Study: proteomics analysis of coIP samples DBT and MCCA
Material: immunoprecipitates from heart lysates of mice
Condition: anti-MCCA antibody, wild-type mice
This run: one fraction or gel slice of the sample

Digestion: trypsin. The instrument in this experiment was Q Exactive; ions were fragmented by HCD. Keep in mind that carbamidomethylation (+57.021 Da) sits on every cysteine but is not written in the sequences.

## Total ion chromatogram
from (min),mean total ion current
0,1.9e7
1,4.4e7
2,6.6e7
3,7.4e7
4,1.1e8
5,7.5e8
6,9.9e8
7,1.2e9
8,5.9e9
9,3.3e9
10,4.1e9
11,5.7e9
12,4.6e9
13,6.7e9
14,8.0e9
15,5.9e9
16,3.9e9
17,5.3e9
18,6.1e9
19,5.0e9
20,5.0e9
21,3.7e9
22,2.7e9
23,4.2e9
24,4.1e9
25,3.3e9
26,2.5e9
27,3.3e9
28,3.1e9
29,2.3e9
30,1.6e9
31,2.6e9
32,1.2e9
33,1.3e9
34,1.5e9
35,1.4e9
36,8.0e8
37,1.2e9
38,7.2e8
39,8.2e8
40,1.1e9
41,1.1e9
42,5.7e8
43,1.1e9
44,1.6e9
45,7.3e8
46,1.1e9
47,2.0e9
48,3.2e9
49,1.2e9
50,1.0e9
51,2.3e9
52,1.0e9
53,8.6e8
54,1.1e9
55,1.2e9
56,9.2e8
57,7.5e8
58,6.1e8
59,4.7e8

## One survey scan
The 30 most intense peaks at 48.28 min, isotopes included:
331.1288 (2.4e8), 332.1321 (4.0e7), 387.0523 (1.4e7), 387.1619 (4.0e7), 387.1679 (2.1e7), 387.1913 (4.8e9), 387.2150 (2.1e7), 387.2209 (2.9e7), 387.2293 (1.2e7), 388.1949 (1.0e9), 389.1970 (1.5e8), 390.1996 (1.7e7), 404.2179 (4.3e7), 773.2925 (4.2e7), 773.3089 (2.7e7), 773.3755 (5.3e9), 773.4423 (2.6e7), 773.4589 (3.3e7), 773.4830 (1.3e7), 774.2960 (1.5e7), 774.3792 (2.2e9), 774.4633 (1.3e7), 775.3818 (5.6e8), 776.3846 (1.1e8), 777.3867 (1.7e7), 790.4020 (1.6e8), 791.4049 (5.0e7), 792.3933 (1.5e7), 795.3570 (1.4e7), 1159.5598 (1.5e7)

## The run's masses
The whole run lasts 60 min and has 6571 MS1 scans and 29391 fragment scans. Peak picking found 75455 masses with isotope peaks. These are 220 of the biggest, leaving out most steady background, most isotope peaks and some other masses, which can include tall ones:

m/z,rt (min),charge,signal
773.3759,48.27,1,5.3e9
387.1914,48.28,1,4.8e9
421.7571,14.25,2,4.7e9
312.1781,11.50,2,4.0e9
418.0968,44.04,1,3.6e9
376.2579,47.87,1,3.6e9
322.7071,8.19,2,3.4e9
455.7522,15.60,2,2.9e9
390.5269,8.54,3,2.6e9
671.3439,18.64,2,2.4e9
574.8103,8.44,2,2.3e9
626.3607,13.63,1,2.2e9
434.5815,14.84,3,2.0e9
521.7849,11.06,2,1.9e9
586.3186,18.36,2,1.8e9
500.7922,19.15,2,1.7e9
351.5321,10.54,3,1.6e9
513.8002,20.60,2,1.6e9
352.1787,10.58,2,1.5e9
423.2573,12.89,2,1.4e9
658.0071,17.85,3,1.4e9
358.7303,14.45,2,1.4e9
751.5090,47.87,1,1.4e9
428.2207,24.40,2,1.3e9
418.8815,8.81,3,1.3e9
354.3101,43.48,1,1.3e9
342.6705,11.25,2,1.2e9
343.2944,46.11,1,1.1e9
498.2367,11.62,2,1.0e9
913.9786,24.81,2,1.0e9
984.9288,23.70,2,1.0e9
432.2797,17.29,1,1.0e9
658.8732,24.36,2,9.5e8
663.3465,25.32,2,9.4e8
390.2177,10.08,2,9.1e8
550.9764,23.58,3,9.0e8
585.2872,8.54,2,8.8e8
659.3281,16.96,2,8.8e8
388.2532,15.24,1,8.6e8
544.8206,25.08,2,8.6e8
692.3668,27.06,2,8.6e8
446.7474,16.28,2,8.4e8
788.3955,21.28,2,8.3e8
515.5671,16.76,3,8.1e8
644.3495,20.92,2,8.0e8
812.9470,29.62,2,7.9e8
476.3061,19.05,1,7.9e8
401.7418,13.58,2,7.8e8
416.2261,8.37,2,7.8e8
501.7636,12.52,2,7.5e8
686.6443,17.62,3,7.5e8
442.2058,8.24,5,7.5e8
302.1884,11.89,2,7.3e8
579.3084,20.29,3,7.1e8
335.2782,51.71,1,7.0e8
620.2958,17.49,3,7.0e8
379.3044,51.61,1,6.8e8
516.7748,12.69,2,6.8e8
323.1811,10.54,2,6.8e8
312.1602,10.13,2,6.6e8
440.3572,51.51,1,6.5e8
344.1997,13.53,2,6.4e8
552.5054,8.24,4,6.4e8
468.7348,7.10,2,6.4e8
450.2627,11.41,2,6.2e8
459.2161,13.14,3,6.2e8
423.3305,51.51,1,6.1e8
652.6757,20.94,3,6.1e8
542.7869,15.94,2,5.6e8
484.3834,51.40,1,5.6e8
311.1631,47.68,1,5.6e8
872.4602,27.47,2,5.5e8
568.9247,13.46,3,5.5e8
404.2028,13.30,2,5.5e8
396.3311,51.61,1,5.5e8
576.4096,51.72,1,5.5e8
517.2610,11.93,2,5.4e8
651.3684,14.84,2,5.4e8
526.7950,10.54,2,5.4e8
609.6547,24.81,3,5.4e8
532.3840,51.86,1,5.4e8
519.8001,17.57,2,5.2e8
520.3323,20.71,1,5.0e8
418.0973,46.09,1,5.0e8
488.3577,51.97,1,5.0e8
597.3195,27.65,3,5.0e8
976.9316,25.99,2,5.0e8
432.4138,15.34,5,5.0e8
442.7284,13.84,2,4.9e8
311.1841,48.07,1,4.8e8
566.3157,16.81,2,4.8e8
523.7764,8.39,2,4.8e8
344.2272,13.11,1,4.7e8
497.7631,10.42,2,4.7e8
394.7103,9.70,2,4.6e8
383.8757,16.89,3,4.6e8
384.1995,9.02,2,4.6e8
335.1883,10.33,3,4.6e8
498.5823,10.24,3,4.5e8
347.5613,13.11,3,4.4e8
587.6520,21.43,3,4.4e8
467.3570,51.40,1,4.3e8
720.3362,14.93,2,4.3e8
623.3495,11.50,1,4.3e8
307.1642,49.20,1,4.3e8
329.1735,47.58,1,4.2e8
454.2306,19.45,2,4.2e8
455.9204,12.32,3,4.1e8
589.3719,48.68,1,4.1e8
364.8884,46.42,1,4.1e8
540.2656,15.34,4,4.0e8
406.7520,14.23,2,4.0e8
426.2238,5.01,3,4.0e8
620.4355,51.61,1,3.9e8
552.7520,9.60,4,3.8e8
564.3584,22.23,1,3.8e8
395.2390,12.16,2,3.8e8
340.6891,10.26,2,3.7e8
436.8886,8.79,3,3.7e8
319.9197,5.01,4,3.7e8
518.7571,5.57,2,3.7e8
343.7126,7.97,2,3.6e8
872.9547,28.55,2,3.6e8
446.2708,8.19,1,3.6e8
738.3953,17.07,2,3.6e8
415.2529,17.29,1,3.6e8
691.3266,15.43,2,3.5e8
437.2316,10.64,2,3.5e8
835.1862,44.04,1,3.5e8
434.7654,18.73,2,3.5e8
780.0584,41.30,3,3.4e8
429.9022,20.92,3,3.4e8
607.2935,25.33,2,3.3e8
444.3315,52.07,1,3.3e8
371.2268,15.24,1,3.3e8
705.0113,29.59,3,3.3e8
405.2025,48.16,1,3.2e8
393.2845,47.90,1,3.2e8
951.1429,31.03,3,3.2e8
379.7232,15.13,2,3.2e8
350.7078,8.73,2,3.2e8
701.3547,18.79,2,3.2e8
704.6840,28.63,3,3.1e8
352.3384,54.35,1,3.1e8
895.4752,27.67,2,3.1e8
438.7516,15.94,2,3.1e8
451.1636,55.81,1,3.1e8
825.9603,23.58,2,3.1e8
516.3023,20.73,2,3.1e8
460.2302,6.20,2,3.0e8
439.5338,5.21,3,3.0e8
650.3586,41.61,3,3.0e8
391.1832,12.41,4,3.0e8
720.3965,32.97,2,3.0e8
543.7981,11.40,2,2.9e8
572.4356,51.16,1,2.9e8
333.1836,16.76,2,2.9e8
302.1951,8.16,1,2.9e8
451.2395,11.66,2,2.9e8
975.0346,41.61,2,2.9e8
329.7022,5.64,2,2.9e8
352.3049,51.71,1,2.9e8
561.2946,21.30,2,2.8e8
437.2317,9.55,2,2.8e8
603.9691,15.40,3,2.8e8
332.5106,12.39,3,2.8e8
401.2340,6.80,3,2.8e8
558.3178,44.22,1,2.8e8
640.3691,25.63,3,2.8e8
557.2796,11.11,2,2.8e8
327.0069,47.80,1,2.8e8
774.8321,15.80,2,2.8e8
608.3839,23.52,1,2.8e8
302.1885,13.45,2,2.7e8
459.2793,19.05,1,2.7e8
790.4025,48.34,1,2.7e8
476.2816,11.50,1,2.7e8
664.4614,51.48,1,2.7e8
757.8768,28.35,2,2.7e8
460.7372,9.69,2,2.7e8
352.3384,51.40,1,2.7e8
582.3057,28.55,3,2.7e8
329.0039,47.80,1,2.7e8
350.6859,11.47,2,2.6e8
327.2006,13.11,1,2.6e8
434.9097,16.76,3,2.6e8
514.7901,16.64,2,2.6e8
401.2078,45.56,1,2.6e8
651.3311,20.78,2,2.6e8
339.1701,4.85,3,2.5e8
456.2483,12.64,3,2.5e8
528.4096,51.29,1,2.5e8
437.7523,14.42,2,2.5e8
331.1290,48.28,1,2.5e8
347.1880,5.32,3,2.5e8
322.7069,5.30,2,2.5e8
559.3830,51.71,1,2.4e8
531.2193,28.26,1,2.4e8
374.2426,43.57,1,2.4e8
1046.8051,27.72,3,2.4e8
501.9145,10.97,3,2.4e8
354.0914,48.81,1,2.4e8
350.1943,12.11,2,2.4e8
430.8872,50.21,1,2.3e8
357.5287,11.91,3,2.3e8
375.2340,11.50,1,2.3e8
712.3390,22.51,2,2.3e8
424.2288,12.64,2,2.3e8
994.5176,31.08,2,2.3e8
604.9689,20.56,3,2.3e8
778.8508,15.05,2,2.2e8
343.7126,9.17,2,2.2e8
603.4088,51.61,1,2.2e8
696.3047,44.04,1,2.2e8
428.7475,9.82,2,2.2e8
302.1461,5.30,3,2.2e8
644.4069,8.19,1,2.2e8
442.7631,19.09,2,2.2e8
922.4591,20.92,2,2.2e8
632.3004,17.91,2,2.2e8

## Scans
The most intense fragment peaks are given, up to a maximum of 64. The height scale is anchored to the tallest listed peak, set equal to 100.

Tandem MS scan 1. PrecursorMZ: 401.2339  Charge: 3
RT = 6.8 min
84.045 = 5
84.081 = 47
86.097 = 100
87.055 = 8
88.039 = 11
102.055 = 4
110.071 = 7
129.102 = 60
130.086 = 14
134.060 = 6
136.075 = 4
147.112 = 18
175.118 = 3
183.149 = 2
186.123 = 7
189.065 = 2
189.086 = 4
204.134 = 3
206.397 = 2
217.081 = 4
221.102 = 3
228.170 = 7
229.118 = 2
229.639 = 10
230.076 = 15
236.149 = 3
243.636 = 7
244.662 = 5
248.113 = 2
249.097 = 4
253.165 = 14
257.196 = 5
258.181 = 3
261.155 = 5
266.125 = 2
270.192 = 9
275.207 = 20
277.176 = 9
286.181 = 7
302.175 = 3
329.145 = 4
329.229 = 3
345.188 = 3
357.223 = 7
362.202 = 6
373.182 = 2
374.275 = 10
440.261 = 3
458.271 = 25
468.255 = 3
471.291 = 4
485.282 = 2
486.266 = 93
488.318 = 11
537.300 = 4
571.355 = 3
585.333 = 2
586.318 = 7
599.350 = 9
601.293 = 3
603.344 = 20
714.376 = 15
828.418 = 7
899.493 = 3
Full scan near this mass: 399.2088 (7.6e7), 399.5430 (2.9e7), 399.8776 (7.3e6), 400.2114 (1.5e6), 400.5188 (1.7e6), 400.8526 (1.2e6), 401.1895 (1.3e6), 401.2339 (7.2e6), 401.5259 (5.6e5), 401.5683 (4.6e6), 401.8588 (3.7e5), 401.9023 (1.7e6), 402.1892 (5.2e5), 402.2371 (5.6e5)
Peak annotations: 147.112 y1, 275.207 y2, 374.275 y3, 488.318 y4, 244.662 y4^2, 603.344 y5, 302.175 y5^2, 270.192 b2, 357.223 b3, 486.266 b4, 243.636 b4^2, 599.350 b5, 714.376 b6, 828.418 b7, 129.102 y1-H2O, 130.086 y1-NH3, 257.196 y2-H2O, 258.181 y2-NH3, 471.291 y4-NH3, 236.149 y4-NH3^2, 585.333 y5-H2O, 586.318 y5-NH3, 253.165 b2-NH3, 468.255 b4-H2O, 329.229 a3, 458.271 a4, 571.355 a5, 189.086 SE-CO internal, 217.081 SE internal, 228.170 VK internal, 229.118 ID internal, 230.076 DN internal, 329.145 DNV internal, 373.182 RSE internal, 84.045 imm E-H2O, 84.081 imm K-NH3, 86.097 imm L/I, 87.055 imm N, 88.039 imm D, 102.055 imm E
ID: LRSEIDNVKK
P(correct): 0.99
Other possibilities: none

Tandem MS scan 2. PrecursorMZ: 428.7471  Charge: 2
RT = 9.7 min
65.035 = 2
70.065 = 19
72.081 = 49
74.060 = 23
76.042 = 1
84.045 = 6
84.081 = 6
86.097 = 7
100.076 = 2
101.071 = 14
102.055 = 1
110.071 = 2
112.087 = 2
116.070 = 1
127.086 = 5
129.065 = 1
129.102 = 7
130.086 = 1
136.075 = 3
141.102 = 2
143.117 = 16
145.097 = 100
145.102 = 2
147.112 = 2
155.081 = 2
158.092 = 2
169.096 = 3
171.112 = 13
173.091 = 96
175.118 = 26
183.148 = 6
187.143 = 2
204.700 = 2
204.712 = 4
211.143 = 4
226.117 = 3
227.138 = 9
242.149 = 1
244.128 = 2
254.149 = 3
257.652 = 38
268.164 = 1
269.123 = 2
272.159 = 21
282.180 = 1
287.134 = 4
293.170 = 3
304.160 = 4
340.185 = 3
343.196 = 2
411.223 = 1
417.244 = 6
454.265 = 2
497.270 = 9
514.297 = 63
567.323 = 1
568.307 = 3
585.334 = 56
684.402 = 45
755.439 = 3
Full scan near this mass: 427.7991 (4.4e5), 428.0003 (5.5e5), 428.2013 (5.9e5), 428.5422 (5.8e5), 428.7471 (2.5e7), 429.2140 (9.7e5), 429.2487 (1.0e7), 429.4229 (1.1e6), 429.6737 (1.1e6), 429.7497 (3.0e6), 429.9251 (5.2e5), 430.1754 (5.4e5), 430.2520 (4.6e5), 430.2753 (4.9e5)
Peak annotations: 175.118 y1, 304.160 y2, 417.244 y3, 514.297 y4, 257.652 y4^2, 585.334 y5, 293.170 y5^2, 684.402 y6, 755.439 y7, 173.091 b2, 272.159 b3, 343.196 b4, 158.092 y1-NH3, 287.134 y2-NH3, 497.270 y4-NH3, 567.323 y5-H2O, 568.307 y5-NH3, 155.081 b2-H2O, 254.149 b3-H2O, 74.060 a1, 145.097 a2, 141.102 AP-CO internal, 143.117 AV-CO internal, 169.096 AP internal, 171.112 AV internal, 183.148 PI-CO internal, 211.143 PI internal, 242.149 AVA internal, 268.164 VAP internal, 282.180 API internal, 340.185 PIE internal, 411.223 APIE internal, 70.065 imm P, 72.081 imm V, 84.045 imm E-H2O, 86.097 imm L/I, 102.055 imm E, 112.087 imm R-NH3
ID: TAVAPIER
P(correct): 0.99
Other possibilities: none

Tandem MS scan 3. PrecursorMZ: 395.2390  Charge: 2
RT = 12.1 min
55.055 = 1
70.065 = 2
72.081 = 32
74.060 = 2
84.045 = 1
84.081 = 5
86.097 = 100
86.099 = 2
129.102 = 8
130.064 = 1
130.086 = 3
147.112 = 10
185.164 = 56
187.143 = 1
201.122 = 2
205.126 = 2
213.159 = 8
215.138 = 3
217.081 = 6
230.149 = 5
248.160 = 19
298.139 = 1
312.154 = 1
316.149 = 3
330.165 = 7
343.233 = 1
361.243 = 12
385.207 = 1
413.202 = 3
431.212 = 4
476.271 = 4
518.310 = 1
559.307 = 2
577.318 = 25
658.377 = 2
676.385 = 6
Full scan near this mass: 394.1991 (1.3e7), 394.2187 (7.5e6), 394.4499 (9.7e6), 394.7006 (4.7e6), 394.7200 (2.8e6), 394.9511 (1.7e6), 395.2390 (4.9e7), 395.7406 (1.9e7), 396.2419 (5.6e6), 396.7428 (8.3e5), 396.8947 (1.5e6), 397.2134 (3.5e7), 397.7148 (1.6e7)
Peak annotations: 147.112 y1, 248.160 y2, 361.243 y3, 476.271 y4, 577.318 y5, 676.385 y6, 213.159 b2, 129.102 y1-H2O, 130.086 y1-NH3, 230.149 y2-H2O, 343.233 y3-H2O, 559.307 y5-H2O, 658.377 y6-H2O, 185.164 a2, 187.143 LT-CO internal, 201.122 VT internal, 215.138 LT internal, 217.081 TD internal, 298.139 VTD-H2O internal, 312.154 TDL-H2O internal, 316.149 VTD internal, 330.165 TDL internal, 431.212 TDLT internal, 72.081 imm V, 74.060 imm T, 84.081 imm K-NH3, 86.097 imm L/I
ID: LVTDLTK
P(correct): 0.99
Other possibilities: none

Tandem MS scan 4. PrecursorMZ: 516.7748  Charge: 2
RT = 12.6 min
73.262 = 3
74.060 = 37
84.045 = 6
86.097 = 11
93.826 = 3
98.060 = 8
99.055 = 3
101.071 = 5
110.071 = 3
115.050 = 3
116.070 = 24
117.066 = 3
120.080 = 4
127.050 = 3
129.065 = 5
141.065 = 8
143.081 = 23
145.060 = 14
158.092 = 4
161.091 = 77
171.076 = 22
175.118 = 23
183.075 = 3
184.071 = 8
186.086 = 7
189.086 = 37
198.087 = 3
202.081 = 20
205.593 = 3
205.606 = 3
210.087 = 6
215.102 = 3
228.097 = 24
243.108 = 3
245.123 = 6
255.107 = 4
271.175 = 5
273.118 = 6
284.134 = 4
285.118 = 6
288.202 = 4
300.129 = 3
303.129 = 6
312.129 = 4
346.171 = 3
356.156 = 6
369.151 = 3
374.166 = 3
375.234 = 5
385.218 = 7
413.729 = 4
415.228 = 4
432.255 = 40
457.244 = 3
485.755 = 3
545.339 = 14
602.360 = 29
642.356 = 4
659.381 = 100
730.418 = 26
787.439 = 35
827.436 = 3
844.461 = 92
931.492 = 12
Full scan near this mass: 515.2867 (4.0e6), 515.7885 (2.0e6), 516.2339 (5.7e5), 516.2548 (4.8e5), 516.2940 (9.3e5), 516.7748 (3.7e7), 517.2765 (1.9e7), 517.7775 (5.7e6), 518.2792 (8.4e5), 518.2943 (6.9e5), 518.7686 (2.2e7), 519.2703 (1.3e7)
Peak annotations: 175.118 y1, 288.202 y2, 375.234 y3, 432.255 y4, 545.339 y5, 602.360 y6, 659.381 y7, 730.418 y8, 787.439 y9, 844.461 y10, 931.492 y11, 189.086 b2, 303.129 b4, 374.166 b5, 158.092 y1-NH3, 271.175 y2-NH3, 415.228 y4-NH3, 642.356 y7-NH3, 385.218 y9-H2O^2, 827.436 y10-NH3, 413.729 y10-H2O^2, 457.244 y11-H2O^2, 171.076 b2-H2O, 228.097 b3-H2O, 285.118 b4-H2O, 356.156 b5-H2O, 74.060 a1, 161.091 a2, 346.171 a5, 101.071 GA-CO internal, 115.050 GG internal, 117.066 SG-CO internal, 127.050 SG-H2O internal, 129.065 GA internal, 145.060 SG internal, 184.071 SGG-H2O internal, 186.086 GGA internal, 202.081 SGG internal, 243.108 GGAG internal, 273.118 SGGA internal, 86.097 imm L/I
ID: TSGGAGGLGSLR
P(correct): 0.99
Other possibilities: none

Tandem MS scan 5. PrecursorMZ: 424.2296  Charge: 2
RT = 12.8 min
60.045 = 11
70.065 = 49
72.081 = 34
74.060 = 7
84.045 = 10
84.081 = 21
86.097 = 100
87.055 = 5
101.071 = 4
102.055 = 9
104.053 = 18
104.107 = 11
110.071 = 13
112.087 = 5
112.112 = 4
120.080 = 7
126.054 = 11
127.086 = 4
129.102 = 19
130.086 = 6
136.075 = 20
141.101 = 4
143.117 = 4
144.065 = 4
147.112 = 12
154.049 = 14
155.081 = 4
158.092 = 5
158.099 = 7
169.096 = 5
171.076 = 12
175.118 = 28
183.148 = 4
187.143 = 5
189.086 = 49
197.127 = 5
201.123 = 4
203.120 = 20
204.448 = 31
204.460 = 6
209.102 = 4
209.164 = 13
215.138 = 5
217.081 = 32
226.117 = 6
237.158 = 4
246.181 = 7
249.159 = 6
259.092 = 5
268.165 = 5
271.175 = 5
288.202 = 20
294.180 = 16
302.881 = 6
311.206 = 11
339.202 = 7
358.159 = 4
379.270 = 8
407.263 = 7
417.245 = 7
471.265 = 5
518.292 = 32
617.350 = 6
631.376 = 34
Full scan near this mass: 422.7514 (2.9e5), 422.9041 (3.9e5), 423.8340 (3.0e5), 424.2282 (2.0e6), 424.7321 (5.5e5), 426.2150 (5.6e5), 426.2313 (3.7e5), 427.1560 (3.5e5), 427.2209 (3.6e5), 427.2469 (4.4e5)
Peak annotations: 175.118 y1, 288.202 y2, 417.245 y3, 518.292 y4, 631.376 y5, 217.081 b2, 158.092 y1-NH3, 271.175 y2-NH3, 60.045 a1, 189.086 a2, 74.060 imm T, 84.045 imm E-H2O, 86.097 imm L/I, 102.055 imm E, 112.087 imm R-NH3
ID: SEITELR
P(correct): 0.95
Other possibilities: none

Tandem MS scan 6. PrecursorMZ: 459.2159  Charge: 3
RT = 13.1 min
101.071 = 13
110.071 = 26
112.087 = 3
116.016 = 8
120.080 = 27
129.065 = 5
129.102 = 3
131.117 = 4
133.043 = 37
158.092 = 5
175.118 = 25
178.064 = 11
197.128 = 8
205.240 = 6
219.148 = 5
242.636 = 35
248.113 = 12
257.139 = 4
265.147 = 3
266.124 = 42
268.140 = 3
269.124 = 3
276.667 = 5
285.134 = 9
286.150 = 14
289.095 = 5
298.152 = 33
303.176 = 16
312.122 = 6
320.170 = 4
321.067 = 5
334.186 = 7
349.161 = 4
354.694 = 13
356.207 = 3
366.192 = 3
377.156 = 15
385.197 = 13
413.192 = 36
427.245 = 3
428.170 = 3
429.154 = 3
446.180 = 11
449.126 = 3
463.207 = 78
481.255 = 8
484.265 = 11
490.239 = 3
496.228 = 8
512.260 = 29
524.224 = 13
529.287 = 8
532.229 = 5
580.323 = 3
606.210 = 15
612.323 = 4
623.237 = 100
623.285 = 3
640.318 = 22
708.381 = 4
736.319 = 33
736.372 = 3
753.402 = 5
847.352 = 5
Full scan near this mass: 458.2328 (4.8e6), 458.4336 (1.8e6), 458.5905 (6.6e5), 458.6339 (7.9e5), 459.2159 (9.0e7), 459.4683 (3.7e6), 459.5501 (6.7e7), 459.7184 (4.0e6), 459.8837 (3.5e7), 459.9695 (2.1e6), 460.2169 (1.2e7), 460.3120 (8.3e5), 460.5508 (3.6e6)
Peak annotations: 175.118 y1, 303.176 y2, 463.207 y3, 623.237 y4, 312.122 y4^2, 736.319 y5, 129.065 b2, 266.124 b3, 413.192 b4, 512.260 b5, 640.318 b6, 753.402 b7, 158.092 y1-NH3, 286.150 y2-NH3, 446.180 y3-NH3, 606.210 y4-NH3, 847.352 y6-NH3, 248.113 b3-H2O, 623.285 b6-NH3, 736.372 b7-NH3, 101.071 a2, 385.197 a4, 484.265 a5, 612.323 a6, 257.139 HF-CO internal, 285.134 HF internal, 289.095 CQ internal, 321.067 CC internal, 449.126 CCQ internal, 110.071 imm H, 112.087 imm R-NH3, 120.080 imm F, 133.043 imm C(cam)
ID: GAHFVQLCCQR
P(correct): 0.99
Other possibilities: none

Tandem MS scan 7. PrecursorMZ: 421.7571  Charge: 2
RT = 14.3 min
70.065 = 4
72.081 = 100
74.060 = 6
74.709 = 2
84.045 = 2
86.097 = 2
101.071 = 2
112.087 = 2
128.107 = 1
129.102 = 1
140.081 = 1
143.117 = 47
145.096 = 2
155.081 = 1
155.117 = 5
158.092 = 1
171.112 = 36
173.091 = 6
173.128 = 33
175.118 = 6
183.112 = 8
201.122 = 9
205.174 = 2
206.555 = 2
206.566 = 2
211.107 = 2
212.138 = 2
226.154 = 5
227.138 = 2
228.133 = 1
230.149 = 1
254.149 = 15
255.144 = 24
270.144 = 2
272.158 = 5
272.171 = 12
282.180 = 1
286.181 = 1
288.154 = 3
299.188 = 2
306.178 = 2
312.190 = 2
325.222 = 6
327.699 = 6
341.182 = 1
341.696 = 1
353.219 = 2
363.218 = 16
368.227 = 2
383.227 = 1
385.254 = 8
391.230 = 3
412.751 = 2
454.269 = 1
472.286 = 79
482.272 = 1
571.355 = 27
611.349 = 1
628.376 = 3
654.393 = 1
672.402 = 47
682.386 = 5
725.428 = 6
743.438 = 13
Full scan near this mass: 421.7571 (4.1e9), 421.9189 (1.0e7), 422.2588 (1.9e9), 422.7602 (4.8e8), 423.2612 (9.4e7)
Peak annotations: 175.118 y1, 272.171 y2, 385.254 y3, 472.286 y4, 286.181 y5^2, 672.402 y6, 743.438 y7, 171.112 b2, 272.158 b3, 158.092 y1-NH3, 255.144 y2-NH3, 368.227 y3-NH3, 228.133 y4-NH3^2, 654.393 y6-H2O, 327.699 y6-H2O^2, 725.428 y7-H2O, 363.218 y7-H2O^2, 254.149 b3-H2O, 353.219 b4-H2O, 143.117 a2, 412.751 precursor-H2O^2, 145.096 AT-CO internal, 155.081 AT-H2O internal, 173.091 AT internal, 173.128 TV-CO internal, 183.112 TV-H2O internal, 201.122 TV internal, 270.144 TVS-H2O internal, 288.154 TVS internal, 70.065 imm P, 72.081 imm V, 74.060 imm T, 86.097 imm L/I, 112.087 imm R-NH3
ID: VATVSLPR
P(correct): 0.99
Other possibilities: none

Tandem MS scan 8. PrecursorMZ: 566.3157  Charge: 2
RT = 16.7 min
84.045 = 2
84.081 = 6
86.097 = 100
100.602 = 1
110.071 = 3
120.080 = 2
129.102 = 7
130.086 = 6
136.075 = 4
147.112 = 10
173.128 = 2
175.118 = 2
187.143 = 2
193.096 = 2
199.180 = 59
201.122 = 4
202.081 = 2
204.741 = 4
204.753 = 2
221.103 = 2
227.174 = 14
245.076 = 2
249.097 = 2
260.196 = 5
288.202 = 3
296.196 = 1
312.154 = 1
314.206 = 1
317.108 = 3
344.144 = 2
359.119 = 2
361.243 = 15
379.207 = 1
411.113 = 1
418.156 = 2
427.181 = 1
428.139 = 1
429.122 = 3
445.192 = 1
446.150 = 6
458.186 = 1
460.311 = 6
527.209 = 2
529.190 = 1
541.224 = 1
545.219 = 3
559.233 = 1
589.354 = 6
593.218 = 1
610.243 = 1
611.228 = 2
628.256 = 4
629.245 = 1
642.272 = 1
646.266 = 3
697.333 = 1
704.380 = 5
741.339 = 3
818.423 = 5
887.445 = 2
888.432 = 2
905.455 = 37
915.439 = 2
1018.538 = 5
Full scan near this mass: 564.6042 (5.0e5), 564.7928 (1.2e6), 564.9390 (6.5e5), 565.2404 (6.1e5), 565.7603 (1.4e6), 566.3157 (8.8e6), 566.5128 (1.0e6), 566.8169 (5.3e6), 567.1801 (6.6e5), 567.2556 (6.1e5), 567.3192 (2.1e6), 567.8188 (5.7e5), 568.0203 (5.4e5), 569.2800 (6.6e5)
Peak annotations: 147.112 y1, 260.196 y2, 361.243 y3, 460.311 y4, 589.354 y5, 704.380 y6, 818.423 y7, 905.455 y8, 1018.538 y9, 227.174 b2, 314.206 b3, 129.102 y1-H2O, 130.086 y1-NH3, 887.445 y8-H2O, 888.432 y8-NH3, 296.196 b3-H2O, 199.180 a2, 173.128 LS-CO internal, 201.122 LS internal, 202.081 SN internal, 245.076 DE internal, 317.108 SND internal, 344.144 DEV internal, 359.119 NDE internal, 445.192 DEVT internal, 446.150 SNDE internal, 458.186 NDEV internal, 84.045 imm E-H2O, 84.081 imm K-NH3, 86.097 imm L/I
ID: LLSNDEVTIK
P(correct): 0.99
Other possibilities: none

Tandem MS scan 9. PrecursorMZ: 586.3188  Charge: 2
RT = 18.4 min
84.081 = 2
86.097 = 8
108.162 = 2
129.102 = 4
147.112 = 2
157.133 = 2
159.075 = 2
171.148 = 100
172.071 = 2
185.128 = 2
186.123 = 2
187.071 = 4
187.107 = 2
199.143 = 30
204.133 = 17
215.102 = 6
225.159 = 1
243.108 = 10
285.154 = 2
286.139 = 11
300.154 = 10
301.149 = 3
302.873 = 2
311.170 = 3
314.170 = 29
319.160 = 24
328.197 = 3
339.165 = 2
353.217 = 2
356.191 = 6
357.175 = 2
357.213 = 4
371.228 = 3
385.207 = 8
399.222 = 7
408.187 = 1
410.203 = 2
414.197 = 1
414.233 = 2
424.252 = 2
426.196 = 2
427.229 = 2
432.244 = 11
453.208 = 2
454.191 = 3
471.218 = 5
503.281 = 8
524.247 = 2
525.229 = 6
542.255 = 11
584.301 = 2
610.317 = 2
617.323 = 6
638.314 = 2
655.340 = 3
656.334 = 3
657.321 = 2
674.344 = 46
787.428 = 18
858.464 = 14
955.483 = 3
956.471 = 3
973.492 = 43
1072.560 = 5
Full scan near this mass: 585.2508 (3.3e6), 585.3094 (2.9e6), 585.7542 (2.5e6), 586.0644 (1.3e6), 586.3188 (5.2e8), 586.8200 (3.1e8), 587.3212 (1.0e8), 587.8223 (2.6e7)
Peak annotations: 147.112 y1, 204.133 y2, 319.160 y3, 432.244 y4, 503.281 y5, 617.323 y6, 674.344 y7, 787.428 y8, 858.464 y9, 973.492 y10, 1072.560 y11, 199.143 b2, 314.170 b3, 385.207 b4, 129.102 y1-H2O, 186.123 y2-H2O, 187.107 y2-NH3, 301.149 y3-H2O, 414.233 y4-H2O, 656.334 y7-H2O, 657.321 y7-NH3, 955.483 y10-H2O, 956.471 y10-NH3, 171.148 a2, 357.213 a4, 157.133 AL-CO internal, 159.075 DA-CO internal, 172.071 GN internal, 185.128 AL internal, 187.071 DA internal, 215.102 VD internal, 243.108 GNA internal, 285.154 LGN internal, 286.139 VDA internal, 300.154 DAL internal, 356.191 ALGN internal, 357.175 DALG internal, 399.222 VDAL internal, 414.197 NAID internal, 84.081 imm K-NH3, 86.097 imm L/I
ID: VVDALGNAIDGK
P(correct): 0.99
Other possibilities: none

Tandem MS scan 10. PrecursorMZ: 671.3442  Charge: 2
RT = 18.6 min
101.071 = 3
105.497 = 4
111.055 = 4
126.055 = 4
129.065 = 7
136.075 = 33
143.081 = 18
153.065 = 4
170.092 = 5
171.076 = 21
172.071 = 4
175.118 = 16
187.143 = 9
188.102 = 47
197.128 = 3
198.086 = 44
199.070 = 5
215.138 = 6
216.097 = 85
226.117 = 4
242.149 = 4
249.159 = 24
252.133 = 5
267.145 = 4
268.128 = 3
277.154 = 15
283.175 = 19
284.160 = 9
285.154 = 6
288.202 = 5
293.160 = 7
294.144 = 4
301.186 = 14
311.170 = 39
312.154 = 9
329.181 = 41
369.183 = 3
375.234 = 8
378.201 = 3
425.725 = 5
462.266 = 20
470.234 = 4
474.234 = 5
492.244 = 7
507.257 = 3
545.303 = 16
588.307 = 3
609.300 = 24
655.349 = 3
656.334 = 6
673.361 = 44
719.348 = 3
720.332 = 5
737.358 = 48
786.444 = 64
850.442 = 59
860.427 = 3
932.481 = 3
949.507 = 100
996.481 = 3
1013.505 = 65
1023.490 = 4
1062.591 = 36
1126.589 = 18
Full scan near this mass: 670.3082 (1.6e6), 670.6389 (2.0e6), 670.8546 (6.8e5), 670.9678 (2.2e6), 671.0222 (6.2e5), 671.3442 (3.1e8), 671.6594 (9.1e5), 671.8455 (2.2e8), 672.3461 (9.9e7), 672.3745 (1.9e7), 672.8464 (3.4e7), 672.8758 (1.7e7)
Peak annotations: 175.118 y1, 288.202 y2, 375.234 y3, 462.266 y4, 609.300 y5, 737.358 y6, 369.183 y6^2, 850.442 y7, 425.725 y7^2, 1013.505 y8, 507.257 y8^2, 1126.589 y9, 216.097 b2, 329.181 b3, 492.244 b4, 545.303 y5-CH4SO, 673.361 y6-CH4SO, 719.348 y6-H2O, 720.332 y6-NH3, 786.444 y7-CH4SO, 949.507 y8-CH4SO, 996.481 y8-NH3, 1062.591 y9-CH4SO, 198.086 b2-H2O, 199.070 b2-NH3, 311.170 b3-H2O, 312.154 b3-NH3, 474.234 b4-H2O, 188.102 a2, 301.186 a3, 187.143 TL-CO internal, 197.128 TL-H2O internal, 215.138 TL internal, 242.149 LQ internal, 249.159 LY-CO internal, 277.154 LY internal, 378.201 TLY internal, 101.071 imm Q, 136.075 imm Y
ID: NTLYLQM(ox)SSLR
P(correct): 0.99
Other possibilities: none

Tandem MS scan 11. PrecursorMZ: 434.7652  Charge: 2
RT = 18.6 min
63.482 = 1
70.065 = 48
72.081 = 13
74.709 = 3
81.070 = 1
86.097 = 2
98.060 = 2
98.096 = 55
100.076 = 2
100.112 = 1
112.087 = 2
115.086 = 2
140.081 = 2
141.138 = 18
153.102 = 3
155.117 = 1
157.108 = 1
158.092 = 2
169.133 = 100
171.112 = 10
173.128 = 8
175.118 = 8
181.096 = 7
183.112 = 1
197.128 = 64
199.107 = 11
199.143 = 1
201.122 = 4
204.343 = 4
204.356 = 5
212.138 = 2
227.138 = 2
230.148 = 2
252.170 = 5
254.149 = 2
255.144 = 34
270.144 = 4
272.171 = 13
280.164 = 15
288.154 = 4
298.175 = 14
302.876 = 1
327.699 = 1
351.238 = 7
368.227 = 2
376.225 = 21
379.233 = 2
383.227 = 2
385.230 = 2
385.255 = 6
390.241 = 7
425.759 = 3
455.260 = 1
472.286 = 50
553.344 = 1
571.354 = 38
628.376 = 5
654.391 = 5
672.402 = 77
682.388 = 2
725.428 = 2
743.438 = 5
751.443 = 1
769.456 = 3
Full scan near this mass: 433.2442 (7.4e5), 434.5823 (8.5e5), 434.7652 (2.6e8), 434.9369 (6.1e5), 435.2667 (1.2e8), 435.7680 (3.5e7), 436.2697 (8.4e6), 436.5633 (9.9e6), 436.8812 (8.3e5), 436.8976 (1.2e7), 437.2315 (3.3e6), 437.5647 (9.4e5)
Peak annotations: 175.118 y1, 272.171 y2, 472.286 y4, 571.354 y5, 201.122 b2, 298.175 b3, 157.108 y1-H2O, 158.092 y1-NH3, 255.144 y2-NH3, 455.260 y4-NH3, 553.344 y5-H2O, 183.112 b2-H2O, 280.164 b3-H2O, 379.233 b4-H2O, 173.128 a2, 425.759 precursor-H2O^2, 70.065 imm P, 72.081 imm V, 86.097 imm L/I, 112.087 imm R-NH3
ID: LSPVISPR
P(correct): 0.65
Other possibilities: LSPVSIPR, 0.25
These differ by one swap of neighbours.

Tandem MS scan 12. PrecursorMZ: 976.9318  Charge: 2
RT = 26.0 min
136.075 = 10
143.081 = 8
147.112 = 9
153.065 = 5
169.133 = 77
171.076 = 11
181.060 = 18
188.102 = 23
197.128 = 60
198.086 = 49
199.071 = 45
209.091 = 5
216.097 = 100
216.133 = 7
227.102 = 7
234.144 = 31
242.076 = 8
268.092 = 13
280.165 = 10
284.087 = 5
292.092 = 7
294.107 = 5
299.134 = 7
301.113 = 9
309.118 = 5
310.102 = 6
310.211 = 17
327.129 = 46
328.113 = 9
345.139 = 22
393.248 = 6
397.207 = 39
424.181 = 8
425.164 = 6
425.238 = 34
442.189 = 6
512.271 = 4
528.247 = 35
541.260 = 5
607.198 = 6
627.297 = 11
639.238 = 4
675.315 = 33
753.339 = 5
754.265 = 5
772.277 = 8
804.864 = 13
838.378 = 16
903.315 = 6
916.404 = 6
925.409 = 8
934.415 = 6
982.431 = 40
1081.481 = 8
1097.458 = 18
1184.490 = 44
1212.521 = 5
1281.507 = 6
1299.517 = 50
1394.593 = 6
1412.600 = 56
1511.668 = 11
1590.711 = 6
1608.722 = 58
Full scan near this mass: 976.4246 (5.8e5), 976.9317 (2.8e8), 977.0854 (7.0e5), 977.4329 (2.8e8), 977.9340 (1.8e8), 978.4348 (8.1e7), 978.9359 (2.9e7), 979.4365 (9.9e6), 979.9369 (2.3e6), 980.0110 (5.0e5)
Peak annotations: 147.112 y1, 234.144 y2, 397.207 y3, 528.247 y4, 675.315 y5, 838.378 y6, 925.409 y7, 982.431 y8, 1097.458 y9, 1184.490 y10, 1299.517 y11, 1412.600 y12, 1511.668 y13, 1608.722 y14, 804.864 y14^2, 216.097 b2, 345.139 b3, 442.189 b4, 541.260 b5, 216.133 y2-H2O, 1281.507 y11-H2O, 1394.593 y12-H2O, 1590.711 y14-H2O, 198.086 b2-H2O, 199.071 b2-NH3, 327.129 b3-H2O, 328.113 b3-NH3, 424.181 b4-H2O, 425.164 b4-NH3, 188.102 a2, 169.133 PV-CO internal, 197.128 PV internal, 209.091 EP-H2O internal, 227.102 EP internal, 310.211 PVL internal, 425.238 PVLD internal, 512.271 PVLDS internal, 627.297 PVLDSD internal, 136.075 imm Y
ID: NTEPVLDSDGSYFMYSK
P(correct): 0.99
Other possibilities: none

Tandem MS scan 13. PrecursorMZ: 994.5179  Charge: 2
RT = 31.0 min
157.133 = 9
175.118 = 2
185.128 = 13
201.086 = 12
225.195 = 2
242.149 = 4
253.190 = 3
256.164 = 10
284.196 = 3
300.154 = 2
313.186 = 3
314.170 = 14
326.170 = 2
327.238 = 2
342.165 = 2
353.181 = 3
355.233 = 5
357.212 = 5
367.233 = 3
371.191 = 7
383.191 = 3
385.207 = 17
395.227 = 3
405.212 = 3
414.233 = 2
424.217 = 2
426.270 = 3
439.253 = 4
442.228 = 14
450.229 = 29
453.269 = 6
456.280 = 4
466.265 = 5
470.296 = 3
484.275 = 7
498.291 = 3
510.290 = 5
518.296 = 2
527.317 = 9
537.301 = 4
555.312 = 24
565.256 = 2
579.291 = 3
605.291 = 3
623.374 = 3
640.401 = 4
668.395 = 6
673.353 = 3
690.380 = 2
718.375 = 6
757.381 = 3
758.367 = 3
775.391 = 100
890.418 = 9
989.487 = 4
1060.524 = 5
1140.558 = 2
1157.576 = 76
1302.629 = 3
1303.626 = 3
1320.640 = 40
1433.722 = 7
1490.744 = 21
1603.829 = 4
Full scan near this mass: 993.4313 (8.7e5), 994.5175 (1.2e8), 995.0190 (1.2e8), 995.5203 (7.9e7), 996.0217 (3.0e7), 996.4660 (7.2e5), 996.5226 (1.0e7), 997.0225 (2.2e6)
Peak annotations: 175.118 y1, 450.229 y4, 565.256 y5, 775.391 y7, 890.418 y8, 989.487 y9, 1060.524 y10, 1157.576 y11, 579.291 y11^2, 1320.640 y12, 1433.722 y13, 1490.744 y14, 1603.829 y15, 185.128 b2, 256.164 b3, 385.207 b4, 498.291 b5, 555.312 b6, 668.395 b7, 757.381 y7-H2O, 758.367 y7-NH3, 1140.558 y11-NH3, 1302.629 y12-H2O, 537.301 b6-H2O, 157.133 a2, 357.212 a4, 470.296 a5, 527.317 a6, 640.401 a7, 201.086 AE internal, 284.196 LGI internal, 300.154 ELG internal, 314.170 IAE internal, 326.170 DPL internal, 371.191 AELG internal, 383.191 PAVD internal, 1303.626 y12-H2O 13C
ID: AIAELGIYPAVDPLDSTSR
P(correct): 0.99
Other possibilities: none

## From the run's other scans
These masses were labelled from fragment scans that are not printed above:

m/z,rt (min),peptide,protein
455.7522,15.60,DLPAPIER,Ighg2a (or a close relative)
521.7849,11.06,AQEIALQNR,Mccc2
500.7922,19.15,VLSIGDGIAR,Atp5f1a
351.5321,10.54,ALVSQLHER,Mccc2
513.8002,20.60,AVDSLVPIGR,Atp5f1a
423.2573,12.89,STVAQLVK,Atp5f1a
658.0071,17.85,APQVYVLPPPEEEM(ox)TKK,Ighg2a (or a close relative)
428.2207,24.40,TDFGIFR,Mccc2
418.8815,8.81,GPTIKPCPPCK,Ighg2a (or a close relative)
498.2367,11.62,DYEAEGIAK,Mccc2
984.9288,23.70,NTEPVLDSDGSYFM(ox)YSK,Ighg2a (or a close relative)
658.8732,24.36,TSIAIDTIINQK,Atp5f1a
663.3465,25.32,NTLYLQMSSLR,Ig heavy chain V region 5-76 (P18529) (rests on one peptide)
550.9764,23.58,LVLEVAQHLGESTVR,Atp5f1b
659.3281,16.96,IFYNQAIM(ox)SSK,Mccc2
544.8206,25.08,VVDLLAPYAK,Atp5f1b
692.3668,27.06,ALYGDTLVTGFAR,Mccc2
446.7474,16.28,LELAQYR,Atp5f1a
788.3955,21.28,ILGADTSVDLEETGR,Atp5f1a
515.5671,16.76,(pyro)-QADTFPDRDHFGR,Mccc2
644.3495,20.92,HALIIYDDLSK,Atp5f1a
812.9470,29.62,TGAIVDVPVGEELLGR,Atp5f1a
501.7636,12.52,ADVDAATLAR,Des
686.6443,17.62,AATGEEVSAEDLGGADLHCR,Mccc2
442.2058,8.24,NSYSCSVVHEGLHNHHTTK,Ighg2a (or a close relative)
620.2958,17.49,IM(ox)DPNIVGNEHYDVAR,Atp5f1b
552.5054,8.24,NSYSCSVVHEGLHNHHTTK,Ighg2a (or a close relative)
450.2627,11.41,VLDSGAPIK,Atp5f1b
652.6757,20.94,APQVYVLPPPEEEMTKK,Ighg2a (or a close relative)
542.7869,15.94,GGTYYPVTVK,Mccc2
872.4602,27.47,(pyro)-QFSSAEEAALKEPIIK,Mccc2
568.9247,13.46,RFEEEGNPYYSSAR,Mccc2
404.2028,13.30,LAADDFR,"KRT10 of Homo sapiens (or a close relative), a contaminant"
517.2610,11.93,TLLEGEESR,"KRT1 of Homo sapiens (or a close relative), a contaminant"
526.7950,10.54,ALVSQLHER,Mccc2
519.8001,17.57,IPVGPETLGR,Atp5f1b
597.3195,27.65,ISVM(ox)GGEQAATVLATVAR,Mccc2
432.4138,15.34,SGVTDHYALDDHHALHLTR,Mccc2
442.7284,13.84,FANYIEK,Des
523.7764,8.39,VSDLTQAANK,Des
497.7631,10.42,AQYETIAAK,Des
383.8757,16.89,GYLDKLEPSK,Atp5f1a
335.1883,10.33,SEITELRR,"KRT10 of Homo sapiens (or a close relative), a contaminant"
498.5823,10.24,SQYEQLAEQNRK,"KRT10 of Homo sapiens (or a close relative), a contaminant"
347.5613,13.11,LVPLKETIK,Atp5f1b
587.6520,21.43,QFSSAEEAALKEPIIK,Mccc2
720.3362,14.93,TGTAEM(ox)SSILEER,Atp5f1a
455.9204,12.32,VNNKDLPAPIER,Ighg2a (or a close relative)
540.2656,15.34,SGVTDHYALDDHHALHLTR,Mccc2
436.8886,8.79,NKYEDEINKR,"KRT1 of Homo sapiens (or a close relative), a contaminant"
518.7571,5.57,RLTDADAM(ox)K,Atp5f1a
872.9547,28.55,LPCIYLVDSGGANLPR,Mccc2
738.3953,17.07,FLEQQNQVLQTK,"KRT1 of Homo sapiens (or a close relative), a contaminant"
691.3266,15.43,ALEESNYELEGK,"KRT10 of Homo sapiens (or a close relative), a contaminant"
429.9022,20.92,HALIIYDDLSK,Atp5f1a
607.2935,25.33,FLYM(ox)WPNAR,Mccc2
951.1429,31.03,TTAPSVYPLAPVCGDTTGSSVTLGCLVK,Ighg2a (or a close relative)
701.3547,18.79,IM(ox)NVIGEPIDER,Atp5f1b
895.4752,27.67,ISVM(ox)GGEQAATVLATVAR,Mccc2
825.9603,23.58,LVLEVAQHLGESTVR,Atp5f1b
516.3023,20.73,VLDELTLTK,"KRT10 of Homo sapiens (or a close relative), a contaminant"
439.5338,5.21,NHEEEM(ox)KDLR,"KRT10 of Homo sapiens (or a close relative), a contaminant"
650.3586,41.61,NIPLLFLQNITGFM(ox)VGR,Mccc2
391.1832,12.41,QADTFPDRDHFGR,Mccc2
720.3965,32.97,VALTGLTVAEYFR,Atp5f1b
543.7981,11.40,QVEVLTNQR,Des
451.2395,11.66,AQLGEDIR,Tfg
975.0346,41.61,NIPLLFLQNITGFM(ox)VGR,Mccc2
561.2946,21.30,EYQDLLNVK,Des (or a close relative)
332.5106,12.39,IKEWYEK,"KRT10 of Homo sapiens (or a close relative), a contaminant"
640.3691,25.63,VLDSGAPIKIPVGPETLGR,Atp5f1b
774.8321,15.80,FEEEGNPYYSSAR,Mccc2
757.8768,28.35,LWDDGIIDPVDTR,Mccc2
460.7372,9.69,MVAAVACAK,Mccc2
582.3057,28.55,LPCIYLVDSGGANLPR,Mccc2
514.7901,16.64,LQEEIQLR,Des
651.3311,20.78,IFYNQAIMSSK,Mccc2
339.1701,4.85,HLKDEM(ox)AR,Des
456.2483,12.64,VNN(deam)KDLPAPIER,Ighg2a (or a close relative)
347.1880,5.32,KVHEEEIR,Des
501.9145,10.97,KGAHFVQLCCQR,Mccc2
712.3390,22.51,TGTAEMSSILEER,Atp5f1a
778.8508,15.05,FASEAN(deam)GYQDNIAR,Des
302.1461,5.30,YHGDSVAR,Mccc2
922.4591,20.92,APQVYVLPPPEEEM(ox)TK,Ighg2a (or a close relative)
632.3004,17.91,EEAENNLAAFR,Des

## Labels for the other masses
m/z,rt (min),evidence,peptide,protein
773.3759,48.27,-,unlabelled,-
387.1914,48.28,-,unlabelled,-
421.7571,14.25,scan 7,VATVSLPR,"Trypsin (P00761) of Sus scrofa, a contaminant"
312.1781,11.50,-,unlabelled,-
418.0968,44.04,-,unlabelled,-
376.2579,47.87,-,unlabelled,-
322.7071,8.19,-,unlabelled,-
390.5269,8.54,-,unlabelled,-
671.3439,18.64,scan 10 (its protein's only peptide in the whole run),NTLYLQM(ox)SSLR,Ig heavy chain V region 5-76 (P18529) (rests on one peptide)
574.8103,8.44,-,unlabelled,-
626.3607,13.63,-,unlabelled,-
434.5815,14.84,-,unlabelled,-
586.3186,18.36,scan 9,VVDALGNAIDGK,Atp5f1a
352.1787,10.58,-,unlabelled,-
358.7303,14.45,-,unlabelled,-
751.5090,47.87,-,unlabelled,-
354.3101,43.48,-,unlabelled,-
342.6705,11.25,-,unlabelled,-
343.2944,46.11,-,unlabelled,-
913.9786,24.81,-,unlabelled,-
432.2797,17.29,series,"probably an ethoxylated polymer, one of a series 44.026 Da apart in neutral mass",-
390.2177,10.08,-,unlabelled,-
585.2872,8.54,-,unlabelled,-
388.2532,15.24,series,"probably an ethoxylated polymer, one of a series 44.026 Da apart in neutral mass",-
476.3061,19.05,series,"probably an ethoxylated polymer, one of a series 44.026 Da apart in neutral mass",-
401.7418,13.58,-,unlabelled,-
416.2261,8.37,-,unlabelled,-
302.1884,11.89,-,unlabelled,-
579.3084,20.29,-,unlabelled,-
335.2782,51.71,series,"probably an ethoxylated polymer, one of a series 44.026 Da apart in neutral mass",-
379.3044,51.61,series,"probably an ethoxylated polymer, one of a series 44.026 Da apart in neutral mass",-
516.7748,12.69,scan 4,TSGGAGGLGSLR,Des
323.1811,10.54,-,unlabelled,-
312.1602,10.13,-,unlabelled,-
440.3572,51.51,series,"probably an ethoxylated polymer, one of a series 44.026 Da apart in neutral mass",-
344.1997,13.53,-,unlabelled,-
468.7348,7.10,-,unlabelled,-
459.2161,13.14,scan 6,GAHFVQLCCQR,Mccc2
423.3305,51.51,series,"probably an ethoxylated polymer, one of a series 44.026 Da apart in neutral mass",-
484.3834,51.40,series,"probably an ethoxylated polymer, one of a series 44.026 Da apart in neutral mass",-
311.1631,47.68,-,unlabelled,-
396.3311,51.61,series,"probably an ethoxylated polymer, one of a series 44.026 Da apart in neutral mass",-
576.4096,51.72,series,"probably an ethoxylated polymer, one of a series 44.026 Da apart in neutral mass",-
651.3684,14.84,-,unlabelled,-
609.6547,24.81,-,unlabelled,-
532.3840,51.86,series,"probably an ethoxylated polymer, one of a series 44.026 Da apart in neutral mass",-
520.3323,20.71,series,"probably an ethoxylated polymer, one of a series 44.026 Da apart in neutral mass",-
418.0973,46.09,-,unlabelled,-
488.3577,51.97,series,"probably an ethoxylated polymer, one of a series 44.026 Da apart in neutral mass",-
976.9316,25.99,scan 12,NTEPVLDSDGSYFMYSK,Ighg2a (or a close relative)
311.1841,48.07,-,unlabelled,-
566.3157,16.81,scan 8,LLSNDEVTIK,Tfg
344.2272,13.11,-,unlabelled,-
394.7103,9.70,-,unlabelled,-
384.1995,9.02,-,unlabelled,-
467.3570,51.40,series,"probably an ethoxylated polymer, one of a series 44.026 Da apart in neutral mass",-
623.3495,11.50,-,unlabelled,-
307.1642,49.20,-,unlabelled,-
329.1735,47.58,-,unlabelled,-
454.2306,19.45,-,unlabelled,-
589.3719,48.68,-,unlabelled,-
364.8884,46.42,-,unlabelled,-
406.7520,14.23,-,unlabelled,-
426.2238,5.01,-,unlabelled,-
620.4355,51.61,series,"probably an ethoxylated polymer, one of a series 44.026 Da apart in neutral mass",-
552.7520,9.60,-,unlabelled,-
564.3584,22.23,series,"probably an ethoxylated polymer, one of a series 44.026 Da apart in neutral mass",-
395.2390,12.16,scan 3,LVTDLTK,"ALB of Bos taurus, a contaminant"
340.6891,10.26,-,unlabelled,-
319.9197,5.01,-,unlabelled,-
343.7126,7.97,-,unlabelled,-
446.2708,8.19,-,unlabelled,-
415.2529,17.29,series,"probably an ethoxylated polymer, one of a series 44.026 Da apart in neutral mass",-
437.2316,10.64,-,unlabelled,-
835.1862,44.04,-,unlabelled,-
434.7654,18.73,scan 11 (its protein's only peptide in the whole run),LSPVISPR (uncertain),"Pde4d, if the peptide is right (rests on one peptide)"
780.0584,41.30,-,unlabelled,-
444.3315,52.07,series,"probably an ethoxylated polymer, one of a series 44.026 Da apart in neutral mass",-
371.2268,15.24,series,"probably an ethoxylated polymer, one of a series 44.026 Da apart in neutral mass",-
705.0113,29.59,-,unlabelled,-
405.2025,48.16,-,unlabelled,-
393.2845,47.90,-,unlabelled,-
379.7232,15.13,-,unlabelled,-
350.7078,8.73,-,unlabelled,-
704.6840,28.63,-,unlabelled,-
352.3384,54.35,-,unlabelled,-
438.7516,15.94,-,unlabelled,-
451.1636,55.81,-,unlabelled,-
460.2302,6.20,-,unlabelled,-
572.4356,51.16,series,"probably an ethoxylated polymer, one of a series 44.026 Da apart in neutral mass",-
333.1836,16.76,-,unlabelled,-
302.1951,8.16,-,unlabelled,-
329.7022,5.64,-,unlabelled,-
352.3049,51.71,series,"probably an ethoxylated polymer, one of a series 44.026 Da apart in neutral mass",-
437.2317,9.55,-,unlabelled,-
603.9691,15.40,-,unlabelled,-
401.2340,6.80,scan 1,LRSEIDNVKK,"KRT1 of Homo sapiens (or a close relative), a contaminant"
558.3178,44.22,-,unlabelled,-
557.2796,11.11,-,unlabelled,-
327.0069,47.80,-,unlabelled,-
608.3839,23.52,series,"probably an ethoxylated polymer, one of a series 44.026 Da apart in neutral mass",-
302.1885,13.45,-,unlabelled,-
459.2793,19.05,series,"probably an ethoxylated polymer, one of a series 44.026 Da apart in neutral mass",-
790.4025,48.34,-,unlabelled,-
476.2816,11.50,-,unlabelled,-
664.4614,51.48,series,"probably an ethoxylated polymer, one of a series 44.026 Da apart in neutral mass",-
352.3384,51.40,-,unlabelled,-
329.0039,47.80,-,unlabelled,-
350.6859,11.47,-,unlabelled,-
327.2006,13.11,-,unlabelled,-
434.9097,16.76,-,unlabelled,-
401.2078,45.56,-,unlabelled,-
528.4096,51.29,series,"probably an ethoxylated polymer, one of a series 44.026 Da apart in neutral mass",-
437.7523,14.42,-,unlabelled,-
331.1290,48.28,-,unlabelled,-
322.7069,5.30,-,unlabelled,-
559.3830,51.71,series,"probably an ethoxylated polymer, one of a series 44.026 Da apart in neutral mass",-
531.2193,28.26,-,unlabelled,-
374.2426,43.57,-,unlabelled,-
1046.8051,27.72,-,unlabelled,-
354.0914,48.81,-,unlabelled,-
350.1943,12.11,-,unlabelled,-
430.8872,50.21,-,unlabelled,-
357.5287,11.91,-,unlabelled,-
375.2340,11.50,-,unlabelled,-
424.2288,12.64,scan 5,SEITELR,"KRT10 of Homo sapiens (or a close relative), a contaminant"
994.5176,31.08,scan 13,AIAELGIYPAVDPLDSTSR,Atp5f1b
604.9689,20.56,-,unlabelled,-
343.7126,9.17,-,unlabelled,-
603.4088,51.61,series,"probably an ethoxylated polymer, one of a series 44.026 Da apart in neutral mass",-
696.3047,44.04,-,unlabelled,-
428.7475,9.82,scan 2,TAVAPIER,Slc25a4 (or a close relative)
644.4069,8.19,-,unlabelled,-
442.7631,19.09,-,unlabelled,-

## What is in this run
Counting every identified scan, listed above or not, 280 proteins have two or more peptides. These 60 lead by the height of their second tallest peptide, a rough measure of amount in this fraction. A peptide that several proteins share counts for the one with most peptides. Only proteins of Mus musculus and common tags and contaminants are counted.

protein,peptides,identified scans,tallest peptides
"Immunoglobulin heavy constant gamma 2A (Ighg2a, P01865) (or a close relative)",66,353,2.9e9 1.9e9 1.4e9
"ATP synthase F(1) complex subunit alpha, mitochondrial (Atp5f1a, Q03265)",88,415,1.8e9 1.7e9 1.6e9
"Methylcrotonoyl-CoA carboxylase beta chain, mitochondrial (Mccc2, Q3ULD5)",92,526,1.9e9 1.6e9 1.3e9
"ATP synthase F(1) complex catalytic subunit beta, mitochondrial (Atp5f1b, P56480)",50,288,9.0e8 8.6e8 8.6e8
"Desmin (Des, P31001)",53,206,7.5e8 6.8e8 4.9e8
"Keratin, type I cytoskeletal 10 (KRT10, P13645, Homo sapiens), a common contaminant",41,120,6.6e8 5.5e8 4.6e8
"Ighg protein (Ighg, Q91Z05)",13,39,1.1e9 5.5e8 1.3e8
"Keratin, type II cytoskeletal 1 (KRT1, P04264, Homo sapiens), a common contaminant",52,169,5.4e8 4.4e8 4.3e8
"Albumin (ALB, P02769, Bos taurus), a common contaminant",55,141,3.8e8 3.4e8 2.9e8
"TFG protein (Tfg, Q9Z1A1)",16,39,4.8e8 2.9e8 9.9e7
"ADP/ATP translocase 1 (Slc25a4, P48962)",22,47,2.2e8 1.8e8 1.2e8
"Igh protein (Igh, I6L985)",18,37,3.1e8 1.7e8 8.3e7
"Keratin, type II cytoskeletal 2 epidermal (KRT2, P35908, Homo sapiens), a common contaminant",39,76,2.0e8 1.5e8 1.4e8
"Sarcalumenin (Srl, Q7TQ48)",37,89,1.8e8 1.4e8 1.1e8
"Myosin-6 (Myh6, Q02566)",95,165,1.5e8 1.3e8 1.2e8
"RNA-binding protein FUS (Fus, P56959)",18,50,1.4e8 1.2e8 9.0e7
"Keratin, type I cytoskeletal 9 (KRT9, P35527, Homo sapiens), a common contaminant",26,68,1.8e8 1.0e8 1.0e8
"Trypsin (P00761, Sus scrofa), a common contaminant",16,39,4.7e9 9.7e7 2.0e7
"Igh protein (Igh, Q6PJA7)",9,10,1.2e8 8.7e7 7.3e7
"Succinate dehydrogenase [ubiquinone] flavoprotein subunit, mitochondrial (Sdha, Q8K2B3)",32,56,1.1e8 8.5e7 7.4e7
"Heterogeneous nuclear ribonucleoprotein L (Hnrnpl, Q8R081)",25,52,8.7e7 8.1e7 8.0e7
"Very long-chain specific acyl-CoA dehydrogenase, mitochondrial (Acadvl, P50544)",40,67,8.1e7 7.9e7 4.6e7
"Vimentin (Vim, P20152)",42,83,1.4e8 7.8e7 7.5e7
"Tubulin beta-4B chain (Tubb4b, P68372)",27,80,1.1e8 7.8e7 7.5e7
"Heterogeneous nuclear ribonucleoprotein K (Hnrnpk, P61979)",20,51,8.5e7 7.3e7 5.0e7
"Trifunctional enzyme subunit beta, mitochondrial (Hadhb, Q99JY0)",28,47,6.4e7 6.2e7 5.6e7
"Elongation factor 1-alpha 2 (Eef1a2, P62631)",15,28,1.0e8 6.2e7 6.1e7
"Stress-70 protein, mitochondrial (Hspa9, P38647)",40,71,5.9e7 5.9e7 4.7e7
"Methylcrotonoyl-CoA carboxylase subunit alpha, mitochondrial (Mccc1, Q99MR8)",34,59,6.1e7 5.9e7 5.4e7
"Igh protein (Igh-VJ558, Q99KA4)",16,34,2.3e9 5.7e7 4.5e7
"Actin, alpha cardiac muscle 1 (Actc1, P68033) (or a close relative)",17,28,5.8e7 5.6e7 4.8e7
Ig-like domain-containing protein (Q9D8L4),10,27,2.1e8 4.8e7 4.6e7
Ig gamma-3 chain C region (P03987),11,30,4.7e7 4.6e7 3.7e7
"Heterogeneous nuclear ribonucleoprotein H (Hnrnph1, O35737)",19,45,1.5e8 4.5e7 4.1e7
"Tubulin alpha-4A chain (Tuba4a, P68368)",3,6,5.9e7 4.5e7 1.5e7
"Tubulin alpha-1B chain (Tuba1b, P05213) (or a close relative)",19,39,7.2e7 4.1e7 3.9e7
"60 kDa heat shock protein, mitochondrial (Hspd1, P63038)",28,38,5.1e7 4.1e7 3.4e7
"Heterogeneous nuclear ribonucleoprotein Q (Syncrip, Q7TMK9)",22,31,4.2e7 4.1e7 3.9e7
"Ribonuclease inhibitor (Rnh1, Q91VI7)",7,8,9.6e7 4.1e7 2.8e7
"Keratin, type II cytoskeletal 5 (KRT5, P13647, Homo sapiens), a common contaminant",25,34,4.0e7 3.8e7 3.3e7
"Glyceraldehyde-3-phosphate dehydrogenase (Gapdh, P16858)",11,15,7.2e7 3.7e7 3.1e7
"Titin (Ttn, A2ASS6)",3,4,1.1e8 3.6e7 5.3e5
"EH domain-containing protein 2 (Ehd2, Q8BH64)",25,30,4.6e7 3.5e7 2.6e7
"Atypical kinase COQ8A, mitochondrial (Coq8a, Q60936)",15,23,3.6e7 3.3e7 2.4e7
"Albumin (Alb, P07724)",19,27,3.4e7 3.2e7 2.2e7
"Alpha-1-antiproteinase (SERPINA1, P34955, Bos taurus), a common contaminant",15,17,8.2e7 3.1e7 2.9e7
"Fibromodulin (Fmod, P50608)",9,17,5.5e7 3.1e7 1.1e7
"TAF15 RNA polymerase II, TATA box binding protein (TBP)-associated factor (Taf15, Q8BQ46)",6,12,3.2e7 3.1e7 1.6e7
"Calsequestrin-2 (Casq2, O09161)",11,17,6.4e7 3.0e7 2.7e7
"Electrogenic aspartate/glutamate antiporter SLC25A12, mitochondrial (Slc25a12, Q8BH59)",26,37,3.9e7 2.6e7 2.3e7
"Annexin A7 (Anxa7, Q07076)",19,30,3.0e7 2.6e7 2.0e7
"Electrogenic aspartate/glutamate antiporter SLC25A13, mitochondrial (Slc25a13, Q9QXX4)",33,46,5.5e7 2.4e7 2.3e7
"Igk protein (Igk, Q58EU8)",4,7,2.4e7 2.4e7 6.5e6
"Medium-chain specific acyl-CoA dehydrogenase, mitochondrial (Acadm, P45952)",11,13,2.5e7 2.3e7 8.9e6
"Keratin, type I cytoskeletal 14 (KRT14, P02533, Homo sapiens), a common contaminant",21,25,2.6e7 2.2e7 2.1e7
"Fumarate hydratase, mitochondrial (Fh, P97807)",13,16,5.6e7 2.2e7 2.2e7
"Solute carrier family 25 member 3 (Slc25a3, Q8VEM8)",8,12,2.3e7 2.2e7 9.4e6
"Alpha-2-macroglobulin (A2M, Q7SIH1, Bos taurus), a common contaminant",28,32,2.2e7 1.9e7 1.5e7
"Isocitrate dehydrogenase [NADP], mitochondrial (Idh2, P54071)",16,20,2.5e7 1.8e7 1.7e7
"ATP synthase F(1) complex subunit gamma, mitochondrial (Atp5f1c, Q91VR2)",10,13,1.8e7 1.8e7 1.6e7